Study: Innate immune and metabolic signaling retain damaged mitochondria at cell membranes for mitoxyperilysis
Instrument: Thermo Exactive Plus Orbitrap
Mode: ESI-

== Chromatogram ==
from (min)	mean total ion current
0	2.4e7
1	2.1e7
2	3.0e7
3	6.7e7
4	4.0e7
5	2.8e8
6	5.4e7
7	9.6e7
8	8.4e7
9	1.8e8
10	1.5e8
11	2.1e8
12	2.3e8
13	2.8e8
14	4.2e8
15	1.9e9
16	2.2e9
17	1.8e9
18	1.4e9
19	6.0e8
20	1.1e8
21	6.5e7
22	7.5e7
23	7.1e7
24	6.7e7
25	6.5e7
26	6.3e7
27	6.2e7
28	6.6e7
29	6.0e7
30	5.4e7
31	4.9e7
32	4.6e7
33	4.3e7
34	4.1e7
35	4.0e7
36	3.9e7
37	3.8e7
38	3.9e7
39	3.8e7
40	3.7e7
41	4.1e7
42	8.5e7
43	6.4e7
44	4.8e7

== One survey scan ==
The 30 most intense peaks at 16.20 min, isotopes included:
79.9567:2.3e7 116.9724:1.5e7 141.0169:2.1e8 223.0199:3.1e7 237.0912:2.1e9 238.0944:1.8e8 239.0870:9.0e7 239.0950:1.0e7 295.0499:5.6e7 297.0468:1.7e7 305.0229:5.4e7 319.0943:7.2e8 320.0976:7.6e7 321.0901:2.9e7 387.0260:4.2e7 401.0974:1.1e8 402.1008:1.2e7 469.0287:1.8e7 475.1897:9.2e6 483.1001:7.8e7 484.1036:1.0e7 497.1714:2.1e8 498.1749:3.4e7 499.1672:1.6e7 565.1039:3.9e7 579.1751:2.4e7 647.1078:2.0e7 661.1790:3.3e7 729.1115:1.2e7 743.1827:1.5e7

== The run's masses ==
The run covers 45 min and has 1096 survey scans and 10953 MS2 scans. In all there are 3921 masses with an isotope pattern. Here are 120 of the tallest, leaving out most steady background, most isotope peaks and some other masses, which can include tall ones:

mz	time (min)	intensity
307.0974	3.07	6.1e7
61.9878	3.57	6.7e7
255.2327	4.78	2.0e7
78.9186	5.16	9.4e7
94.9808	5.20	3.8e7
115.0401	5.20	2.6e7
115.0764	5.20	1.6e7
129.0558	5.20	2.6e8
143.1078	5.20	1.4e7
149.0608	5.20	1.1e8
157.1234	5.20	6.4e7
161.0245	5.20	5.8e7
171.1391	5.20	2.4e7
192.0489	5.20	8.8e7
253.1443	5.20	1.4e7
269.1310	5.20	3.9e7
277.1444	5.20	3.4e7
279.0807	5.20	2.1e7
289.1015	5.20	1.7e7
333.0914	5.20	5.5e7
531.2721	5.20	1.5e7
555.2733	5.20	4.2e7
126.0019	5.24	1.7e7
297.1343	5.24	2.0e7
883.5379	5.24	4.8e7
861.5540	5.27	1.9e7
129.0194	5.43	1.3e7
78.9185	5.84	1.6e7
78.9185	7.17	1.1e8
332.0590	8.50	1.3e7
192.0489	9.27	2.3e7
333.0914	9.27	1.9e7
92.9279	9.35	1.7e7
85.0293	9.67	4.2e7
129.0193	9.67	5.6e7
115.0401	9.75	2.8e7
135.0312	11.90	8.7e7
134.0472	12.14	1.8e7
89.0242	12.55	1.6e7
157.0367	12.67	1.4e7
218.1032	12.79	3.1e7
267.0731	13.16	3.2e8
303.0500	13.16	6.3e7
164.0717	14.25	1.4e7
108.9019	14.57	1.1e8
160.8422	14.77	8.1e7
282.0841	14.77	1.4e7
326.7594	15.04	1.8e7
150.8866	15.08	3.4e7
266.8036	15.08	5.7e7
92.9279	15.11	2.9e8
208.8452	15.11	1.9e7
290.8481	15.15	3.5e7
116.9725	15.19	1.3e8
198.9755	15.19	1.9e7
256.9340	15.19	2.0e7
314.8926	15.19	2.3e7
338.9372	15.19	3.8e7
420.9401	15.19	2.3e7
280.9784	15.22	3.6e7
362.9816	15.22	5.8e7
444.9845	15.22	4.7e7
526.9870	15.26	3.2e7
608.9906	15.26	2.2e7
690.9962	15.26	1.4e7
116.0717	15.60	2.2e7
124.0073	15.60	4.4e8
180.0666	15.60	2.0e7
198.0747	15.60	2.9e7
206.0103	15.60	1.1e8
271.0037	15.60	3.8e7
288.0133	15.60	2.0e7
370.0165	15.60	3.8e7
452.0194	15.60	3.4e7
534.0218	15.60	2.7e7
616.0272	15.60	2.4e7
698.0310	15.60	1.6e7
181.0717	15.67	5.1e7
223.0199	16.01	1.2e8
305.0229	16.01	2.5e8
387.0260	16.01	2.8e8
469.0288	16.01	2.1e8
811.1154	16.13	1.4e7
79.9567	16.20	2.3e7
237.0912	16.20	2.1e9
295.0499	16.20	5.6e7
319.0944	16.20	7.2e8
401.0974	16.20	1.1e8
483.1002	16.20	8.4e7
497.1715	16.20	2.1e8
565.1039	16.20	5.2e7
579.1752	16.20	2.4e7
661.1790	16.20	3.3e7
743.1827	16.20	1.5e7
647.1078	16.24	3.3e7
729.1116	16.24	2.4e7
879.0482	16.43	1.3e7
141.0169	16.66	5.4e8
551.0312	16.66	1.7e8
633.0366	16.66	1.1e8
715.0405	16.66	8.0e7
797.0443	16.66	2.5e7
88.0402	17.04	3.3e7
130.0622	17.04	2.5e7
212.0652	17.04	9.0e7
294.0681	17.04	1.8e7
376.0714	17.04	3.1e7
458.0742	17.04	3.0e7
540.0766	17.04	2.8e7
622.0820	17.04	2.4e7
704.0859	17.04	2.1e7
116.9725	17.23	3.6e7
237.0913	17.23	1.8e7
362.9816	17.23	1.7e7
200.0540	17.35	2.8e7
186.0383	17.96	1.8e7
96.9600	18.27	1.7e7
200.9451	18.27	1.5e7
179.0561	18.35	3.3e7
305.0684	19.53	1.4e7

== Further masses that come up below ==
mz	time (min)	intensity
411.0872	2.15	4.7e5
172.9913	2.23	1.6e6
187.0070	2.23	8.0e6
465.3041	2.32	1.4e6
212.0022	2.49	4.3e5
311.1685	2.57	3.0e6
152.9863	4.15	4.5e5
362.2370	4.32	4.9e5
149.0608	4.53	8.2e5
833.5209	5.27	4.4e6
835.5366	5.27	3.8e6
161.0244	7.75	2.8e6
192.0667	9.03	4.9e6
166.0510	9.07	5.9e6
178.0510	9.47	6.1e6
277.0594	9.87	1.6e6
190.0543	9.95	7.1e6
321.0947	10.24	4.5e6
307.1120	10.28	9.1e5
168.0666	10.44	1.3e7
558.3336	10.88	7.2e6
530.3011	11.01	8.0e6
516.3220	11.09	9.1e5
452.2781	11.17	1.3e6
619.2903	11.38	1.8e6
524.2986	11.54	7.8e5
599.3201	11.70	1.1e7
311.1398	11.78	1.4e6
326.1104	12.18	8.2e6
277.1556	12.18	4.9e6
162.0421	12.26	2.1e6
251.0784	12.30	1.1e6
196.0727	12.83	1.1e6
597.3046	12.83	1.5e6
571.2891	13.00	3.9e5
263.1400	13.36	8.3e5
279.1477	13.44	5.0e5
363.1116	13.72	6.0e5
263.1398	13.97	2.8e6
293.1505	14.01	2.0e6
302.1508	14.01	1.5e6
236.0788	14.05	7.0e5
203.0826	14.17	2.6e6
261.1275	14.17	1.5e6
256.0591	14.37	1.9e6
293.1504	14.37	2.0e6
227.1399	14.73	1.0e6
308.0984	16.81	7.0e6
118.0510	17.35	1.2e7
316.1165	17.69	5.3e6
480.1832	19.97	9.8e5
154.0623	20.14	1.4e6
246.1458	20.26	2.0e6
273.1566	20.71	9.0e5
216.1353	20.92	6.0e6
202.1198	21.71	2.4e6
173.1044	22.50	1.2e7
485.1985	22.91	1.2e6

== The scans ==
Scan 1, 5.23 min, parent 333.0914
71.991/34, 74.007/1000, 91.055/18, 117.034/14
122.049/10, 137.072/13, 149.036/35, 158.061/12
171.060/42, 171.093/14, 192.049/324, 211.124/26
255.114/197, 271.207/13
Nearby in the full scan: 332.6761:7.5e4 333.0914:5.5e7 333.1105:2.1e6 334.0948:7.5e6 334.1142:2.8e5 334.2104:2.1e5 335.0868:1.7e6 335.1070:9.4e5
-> Penicillin G, C16H18N2O4S, [M-H]-, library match (level 2). SMILES CC1(C)SC2C(NC(=O)Cc3ccccc3)C(=O)N2C1C(=O)O Regioisomers cannot be ruled out by MS2.
Peak assignments: 71.991 = C2H2NS-; 74.007 = C2H4NS-; 91.055 = C7H7-; 117.034 = C8H5O-; 149.036 = C7H5N2O2-; 158.061 = C10H8NO-; 171.060 = C7H11N2OS-; 192.049 = C10H10NOS-; 211.124 = C14H15N2-; 255.114 = C15H15N2O2-

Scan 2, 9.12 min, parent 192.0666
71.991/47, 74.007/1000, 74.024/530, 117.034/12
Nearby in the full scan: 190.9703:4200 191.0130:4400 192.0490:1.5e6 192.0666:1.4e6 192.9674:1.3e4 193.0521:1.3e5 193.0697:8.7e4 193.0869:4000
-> [M-H]- of C10H11NO3, probably Phenylacetylglycine, O=C(O)CNC(=O)Cc1ccccc1. Much of the strong signal is not assigned to this ion. The spectrum may be mixed.

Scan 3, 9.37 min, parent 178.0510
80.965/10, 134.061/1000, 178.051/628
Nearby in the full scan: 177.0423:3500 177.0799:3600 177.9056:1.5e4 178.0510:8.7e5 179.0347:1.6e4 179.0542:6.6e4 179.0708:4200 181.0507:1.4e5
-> Likely Hippuric acid, O=C(O)CNC(=O)c1ccccc1 or a close isomer (C9H9NO3, [M-H]-).
Structure candidates for C9H9NO3 [M-H]-, most likely first: 0.46 Hippuric acid, O=C(O)CNC(=O)c1ccccc1; 0.54 not listed
Peak assignments: 134.061 = C8H8NO-; 178.051 = C9H8NO3- (precursor)

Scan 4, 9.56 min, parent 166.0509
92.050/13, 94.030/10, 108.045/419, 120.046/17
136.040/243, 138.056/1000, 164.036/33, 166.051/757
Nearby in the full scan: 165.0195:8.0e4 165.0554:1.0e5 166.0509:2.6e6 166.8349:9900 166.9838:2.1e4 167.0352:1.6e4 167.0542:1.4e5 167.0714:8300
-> Putatively Pyridoxal (C8H9NO3, [M-H]-): Cc1ncc(CO)c(C=O)c1O No standard was run, so an isomer is possible.
Peak assignments: 92.050 = C6H6N-; 94.030 = C5H4NO-; 108.045 = C6H6NO-; 120.046 = C7H6NO-; 136.040 = C7H6NO2-; 138.056 = C7H8NO2-; 166.051 = C8H8NO3- (precursor)

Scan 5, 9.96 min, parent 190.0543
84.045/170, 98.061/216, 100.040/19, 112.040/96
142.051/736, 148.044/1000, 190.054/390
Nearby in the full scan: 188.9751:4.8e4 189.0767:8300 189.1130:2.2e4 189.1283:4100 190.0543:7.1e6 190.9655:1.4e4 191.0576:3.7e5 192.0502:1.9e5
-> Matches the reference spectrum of N-acetyl-dl-methionine. Formula C7H13NO3S, ion [M-H]-, structure CSCCC(N=C(C)O)C(=O)O. Isomers are not excluded. Compound class: Carboxylic acids and derivatives.
Peak assignments: 84.045 = C4H6NO-; 98.061 = C5H8NO-; 100.040 = C4H6NO2-; 112.040 = C5H6NO2-; 142.051 = C6H8NO3-; 148.044 = C5H10NO2S-; 190.054 = C7H12NO3S- (precursor)

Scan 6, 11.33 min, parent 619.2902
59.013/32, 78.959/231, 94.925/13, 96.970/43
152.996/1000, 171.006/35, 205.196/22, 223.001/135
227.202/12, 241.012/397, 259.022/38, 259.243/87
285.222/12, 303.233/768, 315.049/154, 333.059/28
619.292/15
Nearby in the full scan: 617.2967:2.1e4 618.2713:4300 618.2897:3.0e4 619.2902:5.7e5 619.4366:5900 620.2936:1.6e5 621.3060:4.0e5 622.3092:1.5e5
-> LPI 20:4, C29H49O12P, [M-H]-; lysophosphatidylinositol by its class-specific fragments. Double-bond position and branching are not determined.
Peak assignments: 78.959 = O3P-; 96.970 = H2O4P-; 152.996 = C3H6O5P-; 223.001 = C6H8O7P-; 241.012 = C6H10O8P-; 259.243 = C19H31-; 303.233 = C20H31O2-; 315.049 = C9H16O10P-; 619.292 = C29H48O12P- (precursor)

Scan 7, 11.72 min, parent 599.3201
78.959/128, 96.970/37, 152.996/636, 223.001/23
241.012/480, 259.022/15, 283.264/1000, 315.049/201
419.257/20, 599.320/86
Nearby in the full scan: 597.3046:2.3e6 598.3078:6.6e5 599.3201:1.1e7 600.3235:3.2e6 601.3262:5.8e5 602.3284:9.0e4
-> Fragments are those of a lysophosphatidylinositol. Mass fits LPI 18:0, C27H53O12P, as [M-H]-. The spectrum gives chain length, not branching or attachment site.
Peak assignments: 78.959 = O3P-; 152.996 = C3H6O5P-; 241.012 = C6H10O8P-; 283.264 = C18H35O2-; 315.049 = C9H16O10P-; 599.320 = C27H52O12P- (precursor)

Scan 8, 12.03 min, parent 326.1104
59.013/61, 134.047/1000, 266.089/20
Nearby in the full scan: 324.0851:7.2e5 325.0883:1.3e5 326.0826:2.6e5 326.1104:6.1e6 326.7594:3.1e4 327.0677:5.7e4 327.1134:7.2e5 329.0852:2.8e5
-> [M+CH3COO]- of C10H13N5O4, probably Adenosine, Nc1ncnc2c1ncn2C1OC(CO)C(O)C1O. Likely class: Purine nucleosides.
Structure candidates for C10H13N5O4 [M+CH3COO]-, most likely first: 0.72 Adenosine, Nc1ncnc2c1ncn2C1OC(CO)C(O)C1O; 0.28 not listed
Peak assignments: 59.013 = C2H3O2-; 134.047 = C5H4N5- deprotonated adenine

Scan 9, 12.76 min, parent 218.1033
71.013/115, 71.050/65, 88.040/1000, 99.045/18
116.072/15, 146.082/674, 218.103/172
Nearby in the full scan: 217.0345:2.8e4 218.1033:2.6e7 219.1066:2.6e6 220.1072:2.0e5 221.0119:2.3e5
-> [M-H]- of pantothenic acid (C9H17NO5); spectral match. CC(C)(CO)C(O)C(=O)NCCC(=O)O Isomers are not excluded. Belongs to Organic oxygen compounds > Organooxygen compounds.
Peak assignments: 71.013 = C3H3O2-; 71.050 = C4H7O-; 88.040 = C3H6NO2-; 99.045 = C5H7O2-; 116.072 = C5H10NO2-; 146.082 = C6H12NO3-; 218.103 = C9H16NO5- (precursor)

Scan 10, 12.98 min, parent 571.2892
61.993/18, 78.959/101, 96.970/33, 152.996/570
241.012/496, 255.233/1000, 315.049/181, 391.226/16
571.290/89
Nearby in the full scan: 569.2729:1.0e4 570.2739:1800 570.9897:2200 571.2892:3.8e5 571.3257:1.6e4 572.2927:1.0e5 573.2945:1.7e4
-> [M-H]- of LPI 16:0, C25H49O12P (rule-based lipid annotation).
Peak assignments: 78.959 = O3P-; 152.996 = C3H6O5P-; 241.012 = C6H10O8P-; 255.233 = C16H31O2-; 315.049 = C9H16O10P-; 571.290 = C25H48O12P- (precursor)

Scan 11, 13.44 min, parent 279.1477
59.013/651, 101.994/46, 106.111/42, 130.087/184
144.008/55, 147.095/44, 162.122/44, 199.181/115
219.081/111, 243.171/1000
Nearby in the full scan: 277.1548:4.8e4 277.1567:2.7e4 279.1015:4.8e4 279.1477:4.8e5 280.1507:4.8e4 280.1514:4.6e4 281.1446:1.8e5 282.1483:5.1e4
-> Tentatively 2-(2-aminohexanoylamino)-4-methylpentanoic acid, CCCCC(N)C(=O)NC(CC(C)C)C(=O)O or a related isomer (C12H24N2O3, [M+Cl]-). This ion alone may not settle the call.
Peak assignments: 59.013 = C2H3O2-; 130.087 = C6H12NO2-; 147.095 = C8H16Cl-; 199.181 = C11H23N2O-; 243.171 = C12H23N2O3-

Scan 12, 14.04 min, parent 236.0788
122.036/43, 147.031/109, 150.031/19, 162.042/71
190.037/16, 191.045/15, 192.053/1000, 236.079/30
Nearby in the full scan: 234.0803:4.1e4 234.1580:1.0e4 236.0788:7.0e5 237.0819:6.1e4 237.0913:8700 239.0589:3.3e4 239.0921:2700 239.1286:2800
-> Tentatively Biopterin, CC(O)C(O)c1cnc2[nH]c(=N)nc(O)c2n1 or a related isomer (C9H11N5O3, [M-H]-). Likely class: Pteridines and derivatives.
Structure candidates for C9H11N5O3 [M-H]-, most likely first: 0.40 Biopterin, CC(O)C(O)c1cnc2[nH]c(=N)nc(O)c2n1; 0.33 7-[(1R,2S)-1,2-dihydroxypropyl]-2-imino-4aH-pteridin-4-one, CC(O)C(O)C1=NC2=NC(=N)NC(=O)C2N=C1; 0.04 4-amino-6-(1,2-dihydroxypropyl)-3H-pteridin-2-one, CC(O)C(O)c1cnc2nc(=O)[nH]c(N)c2n1; 0.23 not listed
Peak assignments: 122.036 = C5H4N3O-; 162.042 = C6H4N5O-; 192.053 = C7H6N5O2-; 236.079 = C9H10N5O3- (precursor)

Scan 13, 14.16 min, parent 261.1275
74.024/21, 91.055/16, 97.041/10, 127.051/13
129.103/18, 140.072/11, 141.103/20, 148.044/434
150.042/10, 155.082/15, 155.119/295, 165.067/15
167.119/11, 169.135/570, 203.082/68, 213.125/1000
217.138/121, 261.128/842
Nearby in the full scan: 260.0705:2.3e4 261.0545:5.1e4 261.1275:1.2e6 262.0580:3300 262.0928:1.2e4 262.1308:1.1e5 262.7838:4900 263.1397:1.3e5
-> Tentatively Leu-met, CSCCC(NC(=O)C(N)CC(C)C)C(=O)O or a related isomer (C11H22N2O3S, [M-H]-). Likely class: Carboxylic acids and derivatives.
Structure candidates for C11H22N2O3S [M-H]-, most likely first: 0.18 H-Ile-Met-OH, CCC(C)C(N)C(=O)NC(CCSC)C(=O)O; 0.18 Leu-met, CSCCC(NC(=O)C(N)CC(C)C)C(=O)O; 0.64 not listed
Peak assignments: 148.044 = C5H10NO2S-; 155.119 = C8H15N2O-; 169.135 = C9H17N2O-; 213.125 = C10H17N2O3-; 217.138 = C10H21N2OS-; 261.128 = C11H21N2O3S- (precursor)

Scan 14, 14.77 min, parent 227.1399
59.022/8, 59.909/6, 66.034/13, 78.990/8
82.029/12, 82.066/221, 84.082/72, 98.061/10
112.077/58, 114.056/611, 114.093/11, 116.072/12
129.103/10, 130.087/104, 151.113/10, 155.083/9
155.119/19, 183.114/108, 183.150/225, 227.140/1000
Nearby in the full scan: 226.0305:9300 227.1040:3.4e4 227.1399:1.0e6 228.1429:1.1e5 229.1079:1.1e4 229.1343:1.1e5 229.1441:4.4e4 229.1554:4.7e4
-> Likely Leucylproline, CC(C)CC(N)C(=O)N1CCCC1C(=O)O or a close isomer (C11H20N2O3, [M-H]-). Likely class: Carboxylic acids and derivatives.
Peak assignments: 82.066 = C5H8N-; 84.082 = C5H10N-; 112.077 = C6H10NO-; 114.056 = C5H8NO2-; 130.087 = C6H12NO2-; 183.114 = C9H15N2O2-; 183.150 = C10H19N2O-; 227.140 = C11H19N2O3- (precursor)

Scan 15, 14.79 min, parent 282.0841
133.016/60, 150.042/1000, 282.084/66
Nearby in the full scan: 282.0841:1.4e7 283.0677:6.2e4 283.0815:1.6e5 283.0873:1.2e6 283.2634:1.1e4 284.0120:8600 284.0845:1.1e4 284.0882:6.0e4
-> Likely Guanosine, Nc1nc2c(ncn2C2OC(CO)C(O)C2O)c(=O)[nH]1 or a close isomer (C10H13N5O5, [M-H]-).
Structure candidates for C10H13N5O5 [M-H]-, most likely first: 0.32 Guanosine, Nc1nc2c(ncn2C2OC(CO)C(O)C2O)c(=O)[nH]1; 0.05 Nc1nc2c(ncn2C2(O)COC(CO)C2O)c(=O)[nH]1; 0.63 not listed
Peak assignments: 150.042 = C5H4N5O-; 282.084 = C10H12N5O5- (precursor)

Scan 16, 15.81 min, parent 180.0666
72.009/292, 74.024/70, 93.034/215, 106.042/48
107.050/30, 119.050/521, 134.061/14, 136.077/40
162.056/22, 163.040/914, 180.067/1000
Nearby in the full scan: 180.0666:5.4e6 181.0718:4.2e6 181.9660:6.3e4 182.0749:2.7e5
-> [M-H]- of Tyrosine (C9H11NO3); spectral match. NC(Cc1ccc(O)cc1)C(=O)O.
Peak assignments: 72.009 = C2H2NO2-; 74.024 = C2H4NO2- glycinate; 93.034 = C6H5O-; 107.050 = C7H7O-; 119.050 = C8H7O-; 134.061 = C8H8NO-; 136.077 = C8H10NO-; 162.056 = C9H8NO2-; 163.040 = C9H7O3-; 180.067 = C9H10NO3- (precursor)

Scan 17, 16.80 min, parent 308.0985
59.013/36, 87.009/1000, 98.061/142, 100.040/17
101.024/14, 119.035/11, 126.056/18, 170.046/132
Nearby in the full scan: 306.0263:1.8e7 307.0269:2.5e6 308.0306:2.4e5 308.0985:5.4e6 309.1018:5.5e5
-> N-acetylneuraminate, C11H19NO9, [M-H]-, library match (level 2). SMILES OCC(O)C(O)C1OC(O)(C(=O)O)CC(O)C1N=C(C)O Alternative with the same formula: Aceneuramic acid (CC(=O)NC(C(O)CC(=O)C(=O)O)C(O)C(O)C(O)CO). (Organic oxygen compounds / Organooxygen compounds).
Peak assignments: 59.013 = C2H3O2-; 87.009 = C3H3O3-; 98.061 = C5H8NO-; 100.040 = C4H6NO2-; 101.024 = C4H5O3-; 119.035 = C4H7O4-; 126.056 = C6H8NO2-; 170.046 = C7H8NO4-

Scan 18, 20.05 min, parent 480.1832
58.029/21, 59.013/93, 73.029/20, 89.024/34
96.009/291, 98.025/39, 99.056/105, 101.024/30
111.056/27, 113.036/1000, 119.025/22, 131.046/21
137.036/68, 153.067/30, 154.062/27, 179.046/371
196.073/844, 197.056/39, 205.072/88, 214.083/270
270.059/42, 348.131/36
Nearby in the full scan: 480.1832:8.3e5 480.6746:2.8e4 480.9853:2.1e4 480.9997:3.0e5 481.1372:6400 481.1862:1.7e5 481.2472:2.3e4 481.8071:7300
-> Tentatively CC(=O)NC1C(NC(=O)CC(N)C(=O)O)OC(COC2OC(C)C(O)C(O)C2O)C(O)C1O or a related isomer (C18H31N3O12, [M-H]-). Likely class: Fatty Acyls.
Peak assignments: 59.013 = C2H3O2-; 96.009 = C4H2NO2-; 99.056 = C4H7N2O-; 113.036 = C4H5N2O2-; 137.036 = C6H5N2O2-; 179.046 = C8H7N2O3-; 196.073 = C8H10N3O3-; 205.072 = C8H13O6-; 214.083 = C8H12N3O4-

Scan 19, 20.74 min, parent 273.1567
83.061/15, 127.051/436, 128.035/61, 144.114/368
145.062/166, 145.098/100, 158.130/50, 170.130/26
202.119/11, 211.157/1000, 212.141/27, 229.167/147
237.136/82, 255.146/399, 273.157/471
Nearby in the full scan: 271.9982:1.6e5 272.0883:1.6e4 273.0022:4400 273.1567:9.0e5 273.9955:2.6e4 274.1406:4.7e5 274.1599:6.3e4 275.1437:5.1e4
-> Tentatively Lys-Gln, NCCCCC(N)C(=O)NC(CCC(N)=O)C(=O)O or a related isomer (C11H22N4O4, [M-H]-). Likely class: Carboxylic acids and derivatives.
Peak assignments: 127.051 = C5H7N2O2-; 128.035 = C5H6NO3-; 144.114 = C6H14N3O-; 145.062 = C5H9N2O3-; 145.098 = C6H13N2O2-; 158.130 = C7H16N3O-; 211.157 = C10H19N4O-; 229.167 = C10H21N4O2-; 237.136 = C11H17N4O2-; 255.146 = C11H19N4O3-; 273.157 = C11H21N4O4- (precursor)

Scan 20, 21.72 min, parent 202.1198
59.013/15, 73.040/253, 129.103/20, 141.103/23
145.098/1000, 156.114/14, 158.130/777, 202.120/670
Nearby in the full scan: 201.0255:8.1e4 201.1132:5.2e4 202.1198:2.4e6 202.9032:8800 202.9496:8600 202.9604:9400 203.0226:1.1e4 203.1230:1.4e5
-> Likely GK dipeptide, NCCCCC(NC(=O)CN)C(=O)O or a close isomer (C8H17N3O3, [M-H]-). Likely class: Carboxylic acids and derivatives.
Peak assignments: 73.040 = C2H5N2O-; 145.098 = C6H13N2O2-; 158.130 = C7H16N3O-; 202.120 = C8H16N3O3- (precursor)

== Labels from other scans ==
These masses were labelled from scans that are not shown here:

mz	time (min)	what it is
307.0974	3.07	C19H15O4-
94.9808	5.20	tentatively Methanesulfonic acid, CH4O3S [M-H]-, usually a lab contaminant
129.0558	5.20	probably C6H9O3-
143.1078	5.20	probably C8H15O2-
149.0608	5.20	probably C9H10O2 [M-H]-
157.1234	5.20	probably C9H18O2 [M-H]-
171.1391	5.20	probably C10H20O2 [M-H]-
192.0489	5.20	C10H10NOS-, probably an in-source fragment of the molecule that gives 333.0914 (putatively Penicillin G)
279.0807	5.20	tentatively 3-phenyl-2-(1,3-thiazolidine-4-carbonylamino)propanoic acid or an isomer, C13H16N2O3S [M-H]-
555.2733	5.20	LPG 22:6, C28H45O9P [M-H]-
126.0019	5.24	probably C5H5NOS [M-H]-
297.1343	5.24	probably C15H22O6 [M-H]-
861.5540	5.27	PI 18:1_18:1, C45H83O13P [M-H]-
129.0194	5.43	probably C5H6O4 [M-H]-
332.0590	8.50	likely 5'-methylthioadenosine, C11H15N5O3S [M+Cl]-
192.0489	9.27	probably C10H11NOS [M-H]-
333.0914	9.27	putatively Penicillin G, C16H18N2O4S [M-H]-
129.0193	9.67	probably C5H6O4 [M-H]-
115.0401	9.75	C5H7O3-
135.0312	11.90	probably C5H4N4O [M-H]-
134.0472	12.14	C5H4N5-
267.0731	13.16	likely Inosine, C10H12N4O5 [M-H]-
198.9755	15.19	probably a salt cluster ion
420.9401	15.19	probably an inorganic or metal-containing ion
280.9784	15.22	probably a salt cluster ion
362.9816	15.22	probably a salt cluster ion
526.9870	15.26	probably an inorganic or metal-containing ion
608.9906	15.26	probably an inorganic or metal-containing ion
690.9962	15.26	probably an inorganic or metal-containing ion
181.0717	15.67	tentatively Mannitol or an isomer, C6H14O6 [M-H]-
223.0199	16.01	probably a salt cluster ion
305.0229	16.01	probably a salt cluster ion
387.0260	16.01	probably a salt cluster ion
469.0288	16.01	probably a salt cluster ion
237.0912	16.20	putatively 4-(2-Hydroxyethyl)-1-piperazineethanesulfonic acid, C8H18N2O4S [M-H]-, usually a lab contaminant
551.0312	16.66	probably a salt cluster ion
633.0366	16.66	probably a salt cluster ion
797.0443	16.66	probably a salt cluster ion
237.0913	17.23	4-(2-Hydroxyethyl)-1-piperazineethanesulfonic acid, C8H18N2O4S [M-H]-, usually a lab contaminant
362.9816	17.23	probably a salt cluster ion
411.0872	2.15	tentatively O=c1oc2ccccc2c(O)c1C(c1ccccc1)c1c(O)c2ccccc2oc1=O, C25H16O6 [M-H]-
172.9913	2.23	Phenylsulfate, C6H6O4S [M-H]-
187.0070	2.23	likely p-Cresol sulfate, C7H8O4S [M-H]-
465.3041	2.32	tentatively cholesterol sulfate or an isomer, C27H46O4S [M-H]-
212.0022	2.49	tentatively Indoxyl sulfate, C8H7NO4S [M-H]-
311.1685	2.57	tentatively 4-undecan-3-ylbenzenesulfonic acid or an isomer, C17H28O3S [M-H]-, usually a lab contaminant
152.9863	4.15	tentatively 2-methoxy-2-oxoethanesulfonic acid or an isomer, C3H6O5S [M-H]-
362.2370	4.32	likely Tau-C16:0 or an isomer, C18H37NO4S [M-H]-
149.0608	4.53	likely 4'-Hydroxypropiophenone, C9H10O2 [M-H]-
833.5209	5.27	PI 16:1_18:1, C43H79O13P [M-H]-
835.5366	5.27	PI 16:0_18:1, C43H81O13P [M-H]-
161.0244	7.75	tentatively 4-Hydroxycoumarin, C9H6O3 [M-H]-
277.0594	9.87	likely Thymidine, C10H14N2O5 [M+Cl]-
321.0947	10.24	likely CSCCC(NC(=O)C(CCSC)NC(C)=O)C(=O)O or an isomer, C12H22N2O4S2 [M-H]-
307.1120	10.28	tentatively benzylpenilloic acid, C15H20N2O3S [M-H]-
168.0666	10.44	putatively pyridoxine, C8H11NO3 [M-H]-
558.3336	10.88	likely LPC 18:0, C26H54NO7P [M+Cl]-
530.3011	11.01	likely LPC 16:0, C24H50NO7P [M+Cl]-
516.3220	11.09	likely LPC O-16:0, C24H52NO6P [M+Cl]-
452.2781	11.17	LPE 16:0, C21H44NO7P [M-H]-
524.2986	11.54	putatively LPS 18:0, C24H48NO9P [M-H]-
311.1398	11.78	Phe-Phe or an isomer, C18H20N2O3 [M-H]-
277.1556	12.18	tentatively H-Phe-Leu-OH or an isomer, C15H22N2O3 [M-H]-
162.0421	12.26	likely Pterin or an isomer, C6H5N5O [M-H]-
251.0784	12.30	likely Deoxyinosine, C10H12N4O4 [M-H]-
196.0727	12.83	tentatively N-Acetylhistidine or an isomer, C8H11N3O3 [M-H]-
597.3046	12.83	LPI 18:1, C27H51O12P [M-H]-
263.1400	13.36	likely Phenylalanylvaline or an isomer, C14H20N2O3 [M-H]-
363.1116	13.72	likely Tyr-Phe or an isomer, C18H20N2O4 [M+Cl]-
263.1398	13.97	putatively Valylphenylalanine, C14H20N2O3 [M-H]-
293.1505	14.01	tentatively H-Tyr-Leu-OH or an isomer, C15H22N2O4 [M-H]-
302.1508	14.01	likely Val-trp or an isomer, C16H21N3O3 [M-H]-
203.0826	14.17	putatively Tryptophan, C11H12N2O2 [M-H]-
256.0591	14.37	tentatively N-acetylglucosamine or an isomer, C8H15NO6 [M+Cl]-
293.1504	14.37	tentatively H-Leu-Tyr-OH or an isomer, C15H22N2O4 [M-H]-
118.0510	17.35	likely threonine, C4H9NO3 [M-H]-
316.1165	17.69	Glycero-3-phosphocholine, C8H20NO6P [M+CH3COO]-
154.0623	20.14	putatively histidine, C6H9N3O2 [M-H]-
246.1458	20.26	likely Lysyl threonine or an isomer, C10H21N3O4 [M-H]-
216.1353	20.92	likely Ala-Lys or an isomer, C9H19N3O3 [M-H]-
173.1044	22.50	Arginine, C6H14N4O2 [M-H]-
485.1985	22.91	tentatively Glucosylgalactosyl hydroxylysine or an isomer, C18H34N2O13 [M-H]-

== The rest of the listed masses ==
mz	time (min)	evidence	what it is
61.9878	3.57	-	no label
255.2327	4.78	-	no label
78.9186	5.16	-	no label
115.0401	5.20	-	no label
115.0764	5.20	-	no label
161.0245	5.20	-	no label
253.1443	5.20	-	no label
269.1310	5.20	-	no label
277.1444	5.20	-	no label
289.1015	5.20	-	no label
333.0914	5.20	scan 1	putatively Penicillin G, C16H18N2O4S [M-H]-
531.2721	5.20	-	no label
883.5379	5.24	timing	probably [M+Na-2H]- of the molecule that gives 861.5540 (PI 18:1_18:1)
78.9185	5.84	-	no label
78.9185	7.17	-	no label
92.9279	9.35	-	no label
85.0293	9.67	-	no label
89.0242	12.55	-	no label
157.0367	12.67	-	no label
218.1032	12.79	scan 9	putatively pantothenic acid, C9H17NO5 [M-H]-
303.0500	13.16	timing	probably [M+Cl]- of the molecule that gives 267.0731 (likely Inosine)
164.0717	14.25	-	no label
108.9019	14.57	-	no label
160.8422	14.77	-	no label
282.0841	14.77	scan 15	likely Guanosine or an isomer, C10H13N5O5 [M-H]-
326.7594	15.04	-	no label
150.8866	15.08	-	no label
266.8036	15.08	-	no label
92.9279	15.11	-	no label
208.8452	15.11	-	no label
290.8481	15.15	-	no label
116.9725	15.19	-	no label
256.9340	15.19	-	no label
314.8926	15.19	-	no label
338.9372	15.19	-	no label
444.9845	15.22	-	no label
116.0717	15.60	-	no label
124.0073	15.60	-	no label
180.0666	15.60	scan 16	putatively Tyrosine, C9H11NO3 [M-H]-
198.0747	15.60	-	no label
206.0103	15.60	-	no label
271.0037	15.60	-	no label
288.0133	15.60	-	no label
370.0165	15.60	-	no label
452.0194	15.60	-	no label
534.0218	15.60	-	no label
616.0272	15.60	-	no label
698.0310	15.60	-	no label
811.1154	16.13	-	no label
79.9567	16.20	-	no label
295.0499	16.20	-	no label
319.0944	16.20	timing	probably [M-H+CH3COONa]- of the molecule that gives 237.0912 (C8H18N2O4S), usually a lab contaminant
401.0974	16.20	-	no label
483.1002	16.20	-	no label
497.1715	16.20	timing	probably [2M+Na-2H]- of the molecule that gives 237.0912 (C8H18N2O4S), usually a lab contaminant
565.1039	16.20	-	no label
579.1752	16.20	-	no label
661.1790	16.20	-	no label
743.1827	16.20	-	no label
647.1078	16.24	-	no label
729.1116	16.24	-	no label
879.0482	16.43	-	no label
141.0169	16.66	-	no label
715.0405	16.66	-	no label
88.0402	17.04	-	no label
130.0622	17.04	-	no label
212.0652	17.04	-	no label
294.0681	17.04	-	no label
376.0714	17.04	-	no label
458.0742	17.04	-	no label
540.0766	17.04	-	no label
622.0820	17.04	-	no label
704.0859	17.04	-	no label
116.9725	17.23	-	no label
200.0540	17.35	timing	probably [M-H+CH3COONa]- of the molecule that gives 118.0510 (likely threonine)
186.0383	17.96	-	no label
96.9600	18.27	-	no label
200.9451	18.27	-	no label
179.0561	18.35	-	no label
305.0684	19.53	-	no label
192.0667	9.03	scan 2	likely Phenylacetylglycine, C10H11NO3 [M-H]- (the spectrum may be mixed)
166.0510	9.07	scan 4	putatively Pyridoxal, C8H9NO3 [M-H]-
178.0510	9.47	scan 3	likely Hippuric acid or an isomer, C9H9NO3 [M-H]-
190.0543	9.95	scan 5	putatively N-acetyl-dl-methionine, C7H13NO3S [M-H]-
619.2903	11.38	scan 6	LPI 20:4, C29H49O12P [M-H]-
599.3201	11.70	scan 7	LPI 18:0, C27H53O12P [M-H]-
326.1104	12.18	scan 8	likely Adenosine, C10H13N5O4 [M+CH3COO]-
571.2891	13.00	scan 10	LPI 16:0, C25H49O12P [M-H]-
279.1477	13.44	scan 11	tentatively 2-(2-aminohexanoylamino)-4-methylpentanoic acid or an isomer, C12H24N2O3 [M+Cl]-
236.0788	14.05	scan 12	tentatively Biopterin or an isomer, C9H11N5O3 [M-H]-
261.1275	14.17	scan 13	tentatively Leu-met or an isomer, C11H22N2O3S [M-H]-
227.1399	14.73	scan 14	likely Leucylproline or an isomer, C11H20N2O3 [M-H]-
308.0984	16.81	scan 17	putatively N-acetylneuraminate or an isomer, C11H19NO9 [M-H]-
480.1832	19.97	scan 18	tentatively CC(=O)NC1C(NC(=O)CC(N)C(=O)O)OC(COC2OC(C)C(O)C(O)C2O)C(O)C1O or an isomer, C18H31N3O12 [M-H]-
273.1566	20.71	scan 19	tentatively Lys-Gln or an isomer, C11H22N4O4 [M-H]-
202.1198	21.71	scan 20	likely GK dipeptide or an isomer, C8H17N3O3 [M-H]-

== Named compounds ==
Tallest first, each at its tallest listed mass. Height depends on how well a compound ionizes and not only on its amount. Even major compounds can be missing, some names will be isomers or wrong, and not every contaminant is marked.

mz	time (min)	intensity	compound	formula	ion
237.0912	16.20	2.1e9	putatively 4-(2-Hydroxyethyl)-1-piperazineethanesulfonic acid, usually a lab contaminant	C8H18N2O4S	[M-H]-
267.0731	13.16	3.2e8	likely Inosine	C10H12N4O5	[M-H]-
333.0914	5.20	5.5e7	putatively Penicillin G	C16H18N2O4S	[M-H]-
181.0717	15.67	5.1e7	tentatively Mannitol or an isomer	C6H14O6	[M-H]-
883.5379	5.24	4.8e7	PI 18:1_18:1	C45H83O13P	probably [M+Na-2H]-
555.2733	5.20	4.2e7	LPG 22:6	C28H45O9P	[M-H]-
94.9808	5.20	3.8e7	tentatively Methanesulfonic acid, usually a lab contaminant	CH4O3S	[M-H]-
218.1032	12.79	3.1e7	putatively pantothenic acid	C9H17NO5	[M-H]-
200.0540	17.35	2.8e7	likely threonine	C4H9NO3	probably [M-H+CH3COONa]-
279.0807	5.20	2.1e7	tentatively 3-phenyl-2-(1,3-thiazolidine-4-carbonylamino)propanoic acid or an isomer	C13H16N2O3S	[M-H]-
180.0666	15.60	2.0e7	putatively Tyrosine	C9H11NO3	[M-H]-
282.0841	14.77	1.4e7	likely Guanosine or an isomer	C10H13N5O5	[M-H]-
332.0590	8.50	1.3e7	likely 5'-methylthioadenosine	C11H15N5O3S	[M+Cl]-
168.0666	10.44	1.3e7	putatively pyridoxine	C8H11NO3	[M-H]-
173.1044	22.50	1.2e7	Arginine	C6H14N4O2	[M-H]-
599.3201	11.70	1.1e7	LPI 18:0	C27H53O12P	[M-H]-
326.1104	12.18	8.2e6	likely Adenosine	C10H13N5O4	[M+CH3COO]-
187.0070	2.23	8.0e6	likely p-Cresol sulfate	C7H8O4S	[M-H]-
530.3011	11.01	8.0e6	likely LPC 16:0	C24H50NO7P	[M+Cl]-
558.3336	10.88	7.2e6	likely LPC 18:0	C26H54NO7P	[M+Cl]-
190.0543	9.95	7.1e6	putatively N-acetyl-dl-methionine	C7H13NO3S	[M-H]-
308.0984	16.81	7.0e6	putatively N-acetylneuraminate or an isomer	C11H19NO9	[M-H]-
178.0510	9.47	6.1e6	likely Hippuric acid or an isomer	C9H9NO3	[M-H]-
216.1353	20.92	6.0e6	likely Ala-Lys or an isomer	C9H19N3O3	[M-H]-
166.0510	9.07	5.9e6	putatively Pyridoxal	C8H9NO3	[M-H]-
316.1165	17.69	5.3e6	Glycero-3-phosphocholine	C8H20NO6P	[M+CH3COO]-
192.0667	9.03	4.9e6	likely Phenylacetylglycine (the spectrum may be mixed)	C10H11NO3	[M-H]-
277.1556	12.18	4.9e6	tentatively H-Phe-Leu-OH or an isomer	C15H22N2O3	[M-H]-
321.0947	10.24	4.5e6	likely CSCCC(NC(=O)C(CCSC)NC(C)=O)C(=O)O or an isomer	C12H22N2O4S2	[M-H]-
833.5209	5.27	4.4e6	PI 16:1_18:1	C43H79O13P	[M-H]-
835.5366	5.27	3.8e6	PI 16:0_18:1	C43H81O13P	[M-H]-
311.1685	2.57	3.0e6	tentatively 4-undecan-3-ylbenzenesulfonic acid or an isomer, usually a lab contaminant	C17H28O3S	[M-H]-
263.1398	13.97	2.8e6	putatively Valylphenylalanine	C14H20N2O3	[M-H]-
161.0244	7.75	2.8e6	tentatively 4-Hydroxycoumarin	C9H6O3	[M-H]-
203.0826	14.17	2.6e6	putatively Tryptophan	C11H12N2O2	[M-H]-
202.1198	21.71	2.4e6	likely GK dipeptide or an isomer	C8H17N3O3	[M-H]-
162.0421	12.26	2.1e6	likely Pterin or an isomer	C6H5N5O	[M-H]-
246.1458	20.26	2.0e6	likely Lysyl threonine or an isomer	C10H21N3O4	[M-H]-
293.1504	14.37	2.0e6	tentatively H-Leu-Tyr-OH or an isomer	C15H22N2O4	[M-H]-
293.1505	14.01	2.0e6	tentatively H-Tyr-Leu-OH or an isomer	C15H22N2O4	[M-H]-
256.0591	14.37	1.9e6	tentatively N-acetylglucosamine or an isomer	C8H15NO6	[M+Cl]-
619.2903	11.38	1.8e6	LPI 20:4	C29H49O12P	[M-H]-
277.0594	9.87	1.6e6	likely Thymidine	C10H14N2O5	[M+Cl]-
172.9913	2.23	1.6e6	Phenylsulfate	C6H6O4S	[M-H]-
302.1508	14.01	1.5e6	likely Val-trp or an isomer	C16H21N3O3	[M-H]-
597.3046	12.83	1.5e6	LPI 18:1	C27H51O12P	[M-H]-
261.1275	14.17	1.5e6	tentatively Leu-met or an isomer	C11H22N2O3S	[M-H]-
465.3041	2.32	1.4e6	tentatively cholesterol sulfate or an isomer	C27H46O4S	[M-H]-
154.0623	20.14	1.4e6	putatively histidine	C6H9N3O2	[M-H]-
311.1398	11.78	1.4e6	Phe-Phe or an isomer	C18H20N2O3	[M-H]-
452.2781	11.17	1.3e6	LPE 16:0	C21H44NO7P	[M-H]-
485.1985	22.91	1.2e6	tentatively Glucosylgalactosyl hydroxylysine or an isomer	C18H34N2O13	[M-H]-
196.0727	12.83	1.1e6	tentatively N-Acetylhistidine or an isomer	C8H11N3O3	[M-H]-
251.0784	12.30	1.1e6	likely Deoxyinosine	C10H12N4O4	[M-H]-
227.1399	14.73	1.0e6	likely Leucylproline or an isomer	C11H20N2O3	[M-H]-
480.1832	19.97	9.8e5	tentatively CC(=O)NC1C(NC(=O)CC(N)C(=O)O)OC(COC2OC(C)C(O)C(O)C2O)C(O)C1O or an isomer	C18H31N3O12	[M-H]-
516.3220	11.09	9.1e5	likely LPC O-16:0	C24H52NO6P	[M+Cl]-
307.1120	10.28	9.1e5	tentatively benzylpenilloic acid	C15H20N2O3S	[M-H]-
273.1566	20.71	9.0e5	tentatively Lys-Gln or an isomer	C11H22N4O4	[M-H]-
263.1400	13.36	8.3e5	likely Phenylalanylvaline or an isomer	C14H20N2O3	[M-H]-
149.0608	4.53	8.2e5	likely 4'-Hydroxypropiophenone	C9H10O2	[M-H]-
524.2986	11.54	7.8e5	putatively LPS 18:0	C24H48NO9P	[M-H]-
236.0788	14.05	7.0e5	tentatively Biopterin or an isomer	C9H11N5O3	[M-H]-
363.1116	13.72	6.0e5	likely Tyr-Phe or an isomer	C18H20N2O4	[M+Cl]-
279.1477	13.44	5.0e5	tentatively 2-(2-aminohexanoylamino)-4-methylpentanoic acid or an isomer	C12H24N2O3	[M+Cl]-
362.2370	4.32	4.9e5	likely Tau-C16:0 or an isomer	C18H37NO4S	[M-H]-
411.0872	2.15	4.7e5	tentatively O=c1oc2ccccc2c(O)c1C(c1ccccc1)c1c(O)c2ccccc2oc1=O	C25H16O6	[M-H]-
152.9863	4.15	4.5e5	tentatively 2-methoxy-2-oxoethanesulfonic acid or an isomer	C3H6O5S	[M-H]-
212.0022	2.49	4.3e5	tentatively Indoxyl sulfate	C8H7NO4S	[M-H]-
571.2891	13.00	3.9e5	LPI 16:0	C25H49O12P	[M-H]-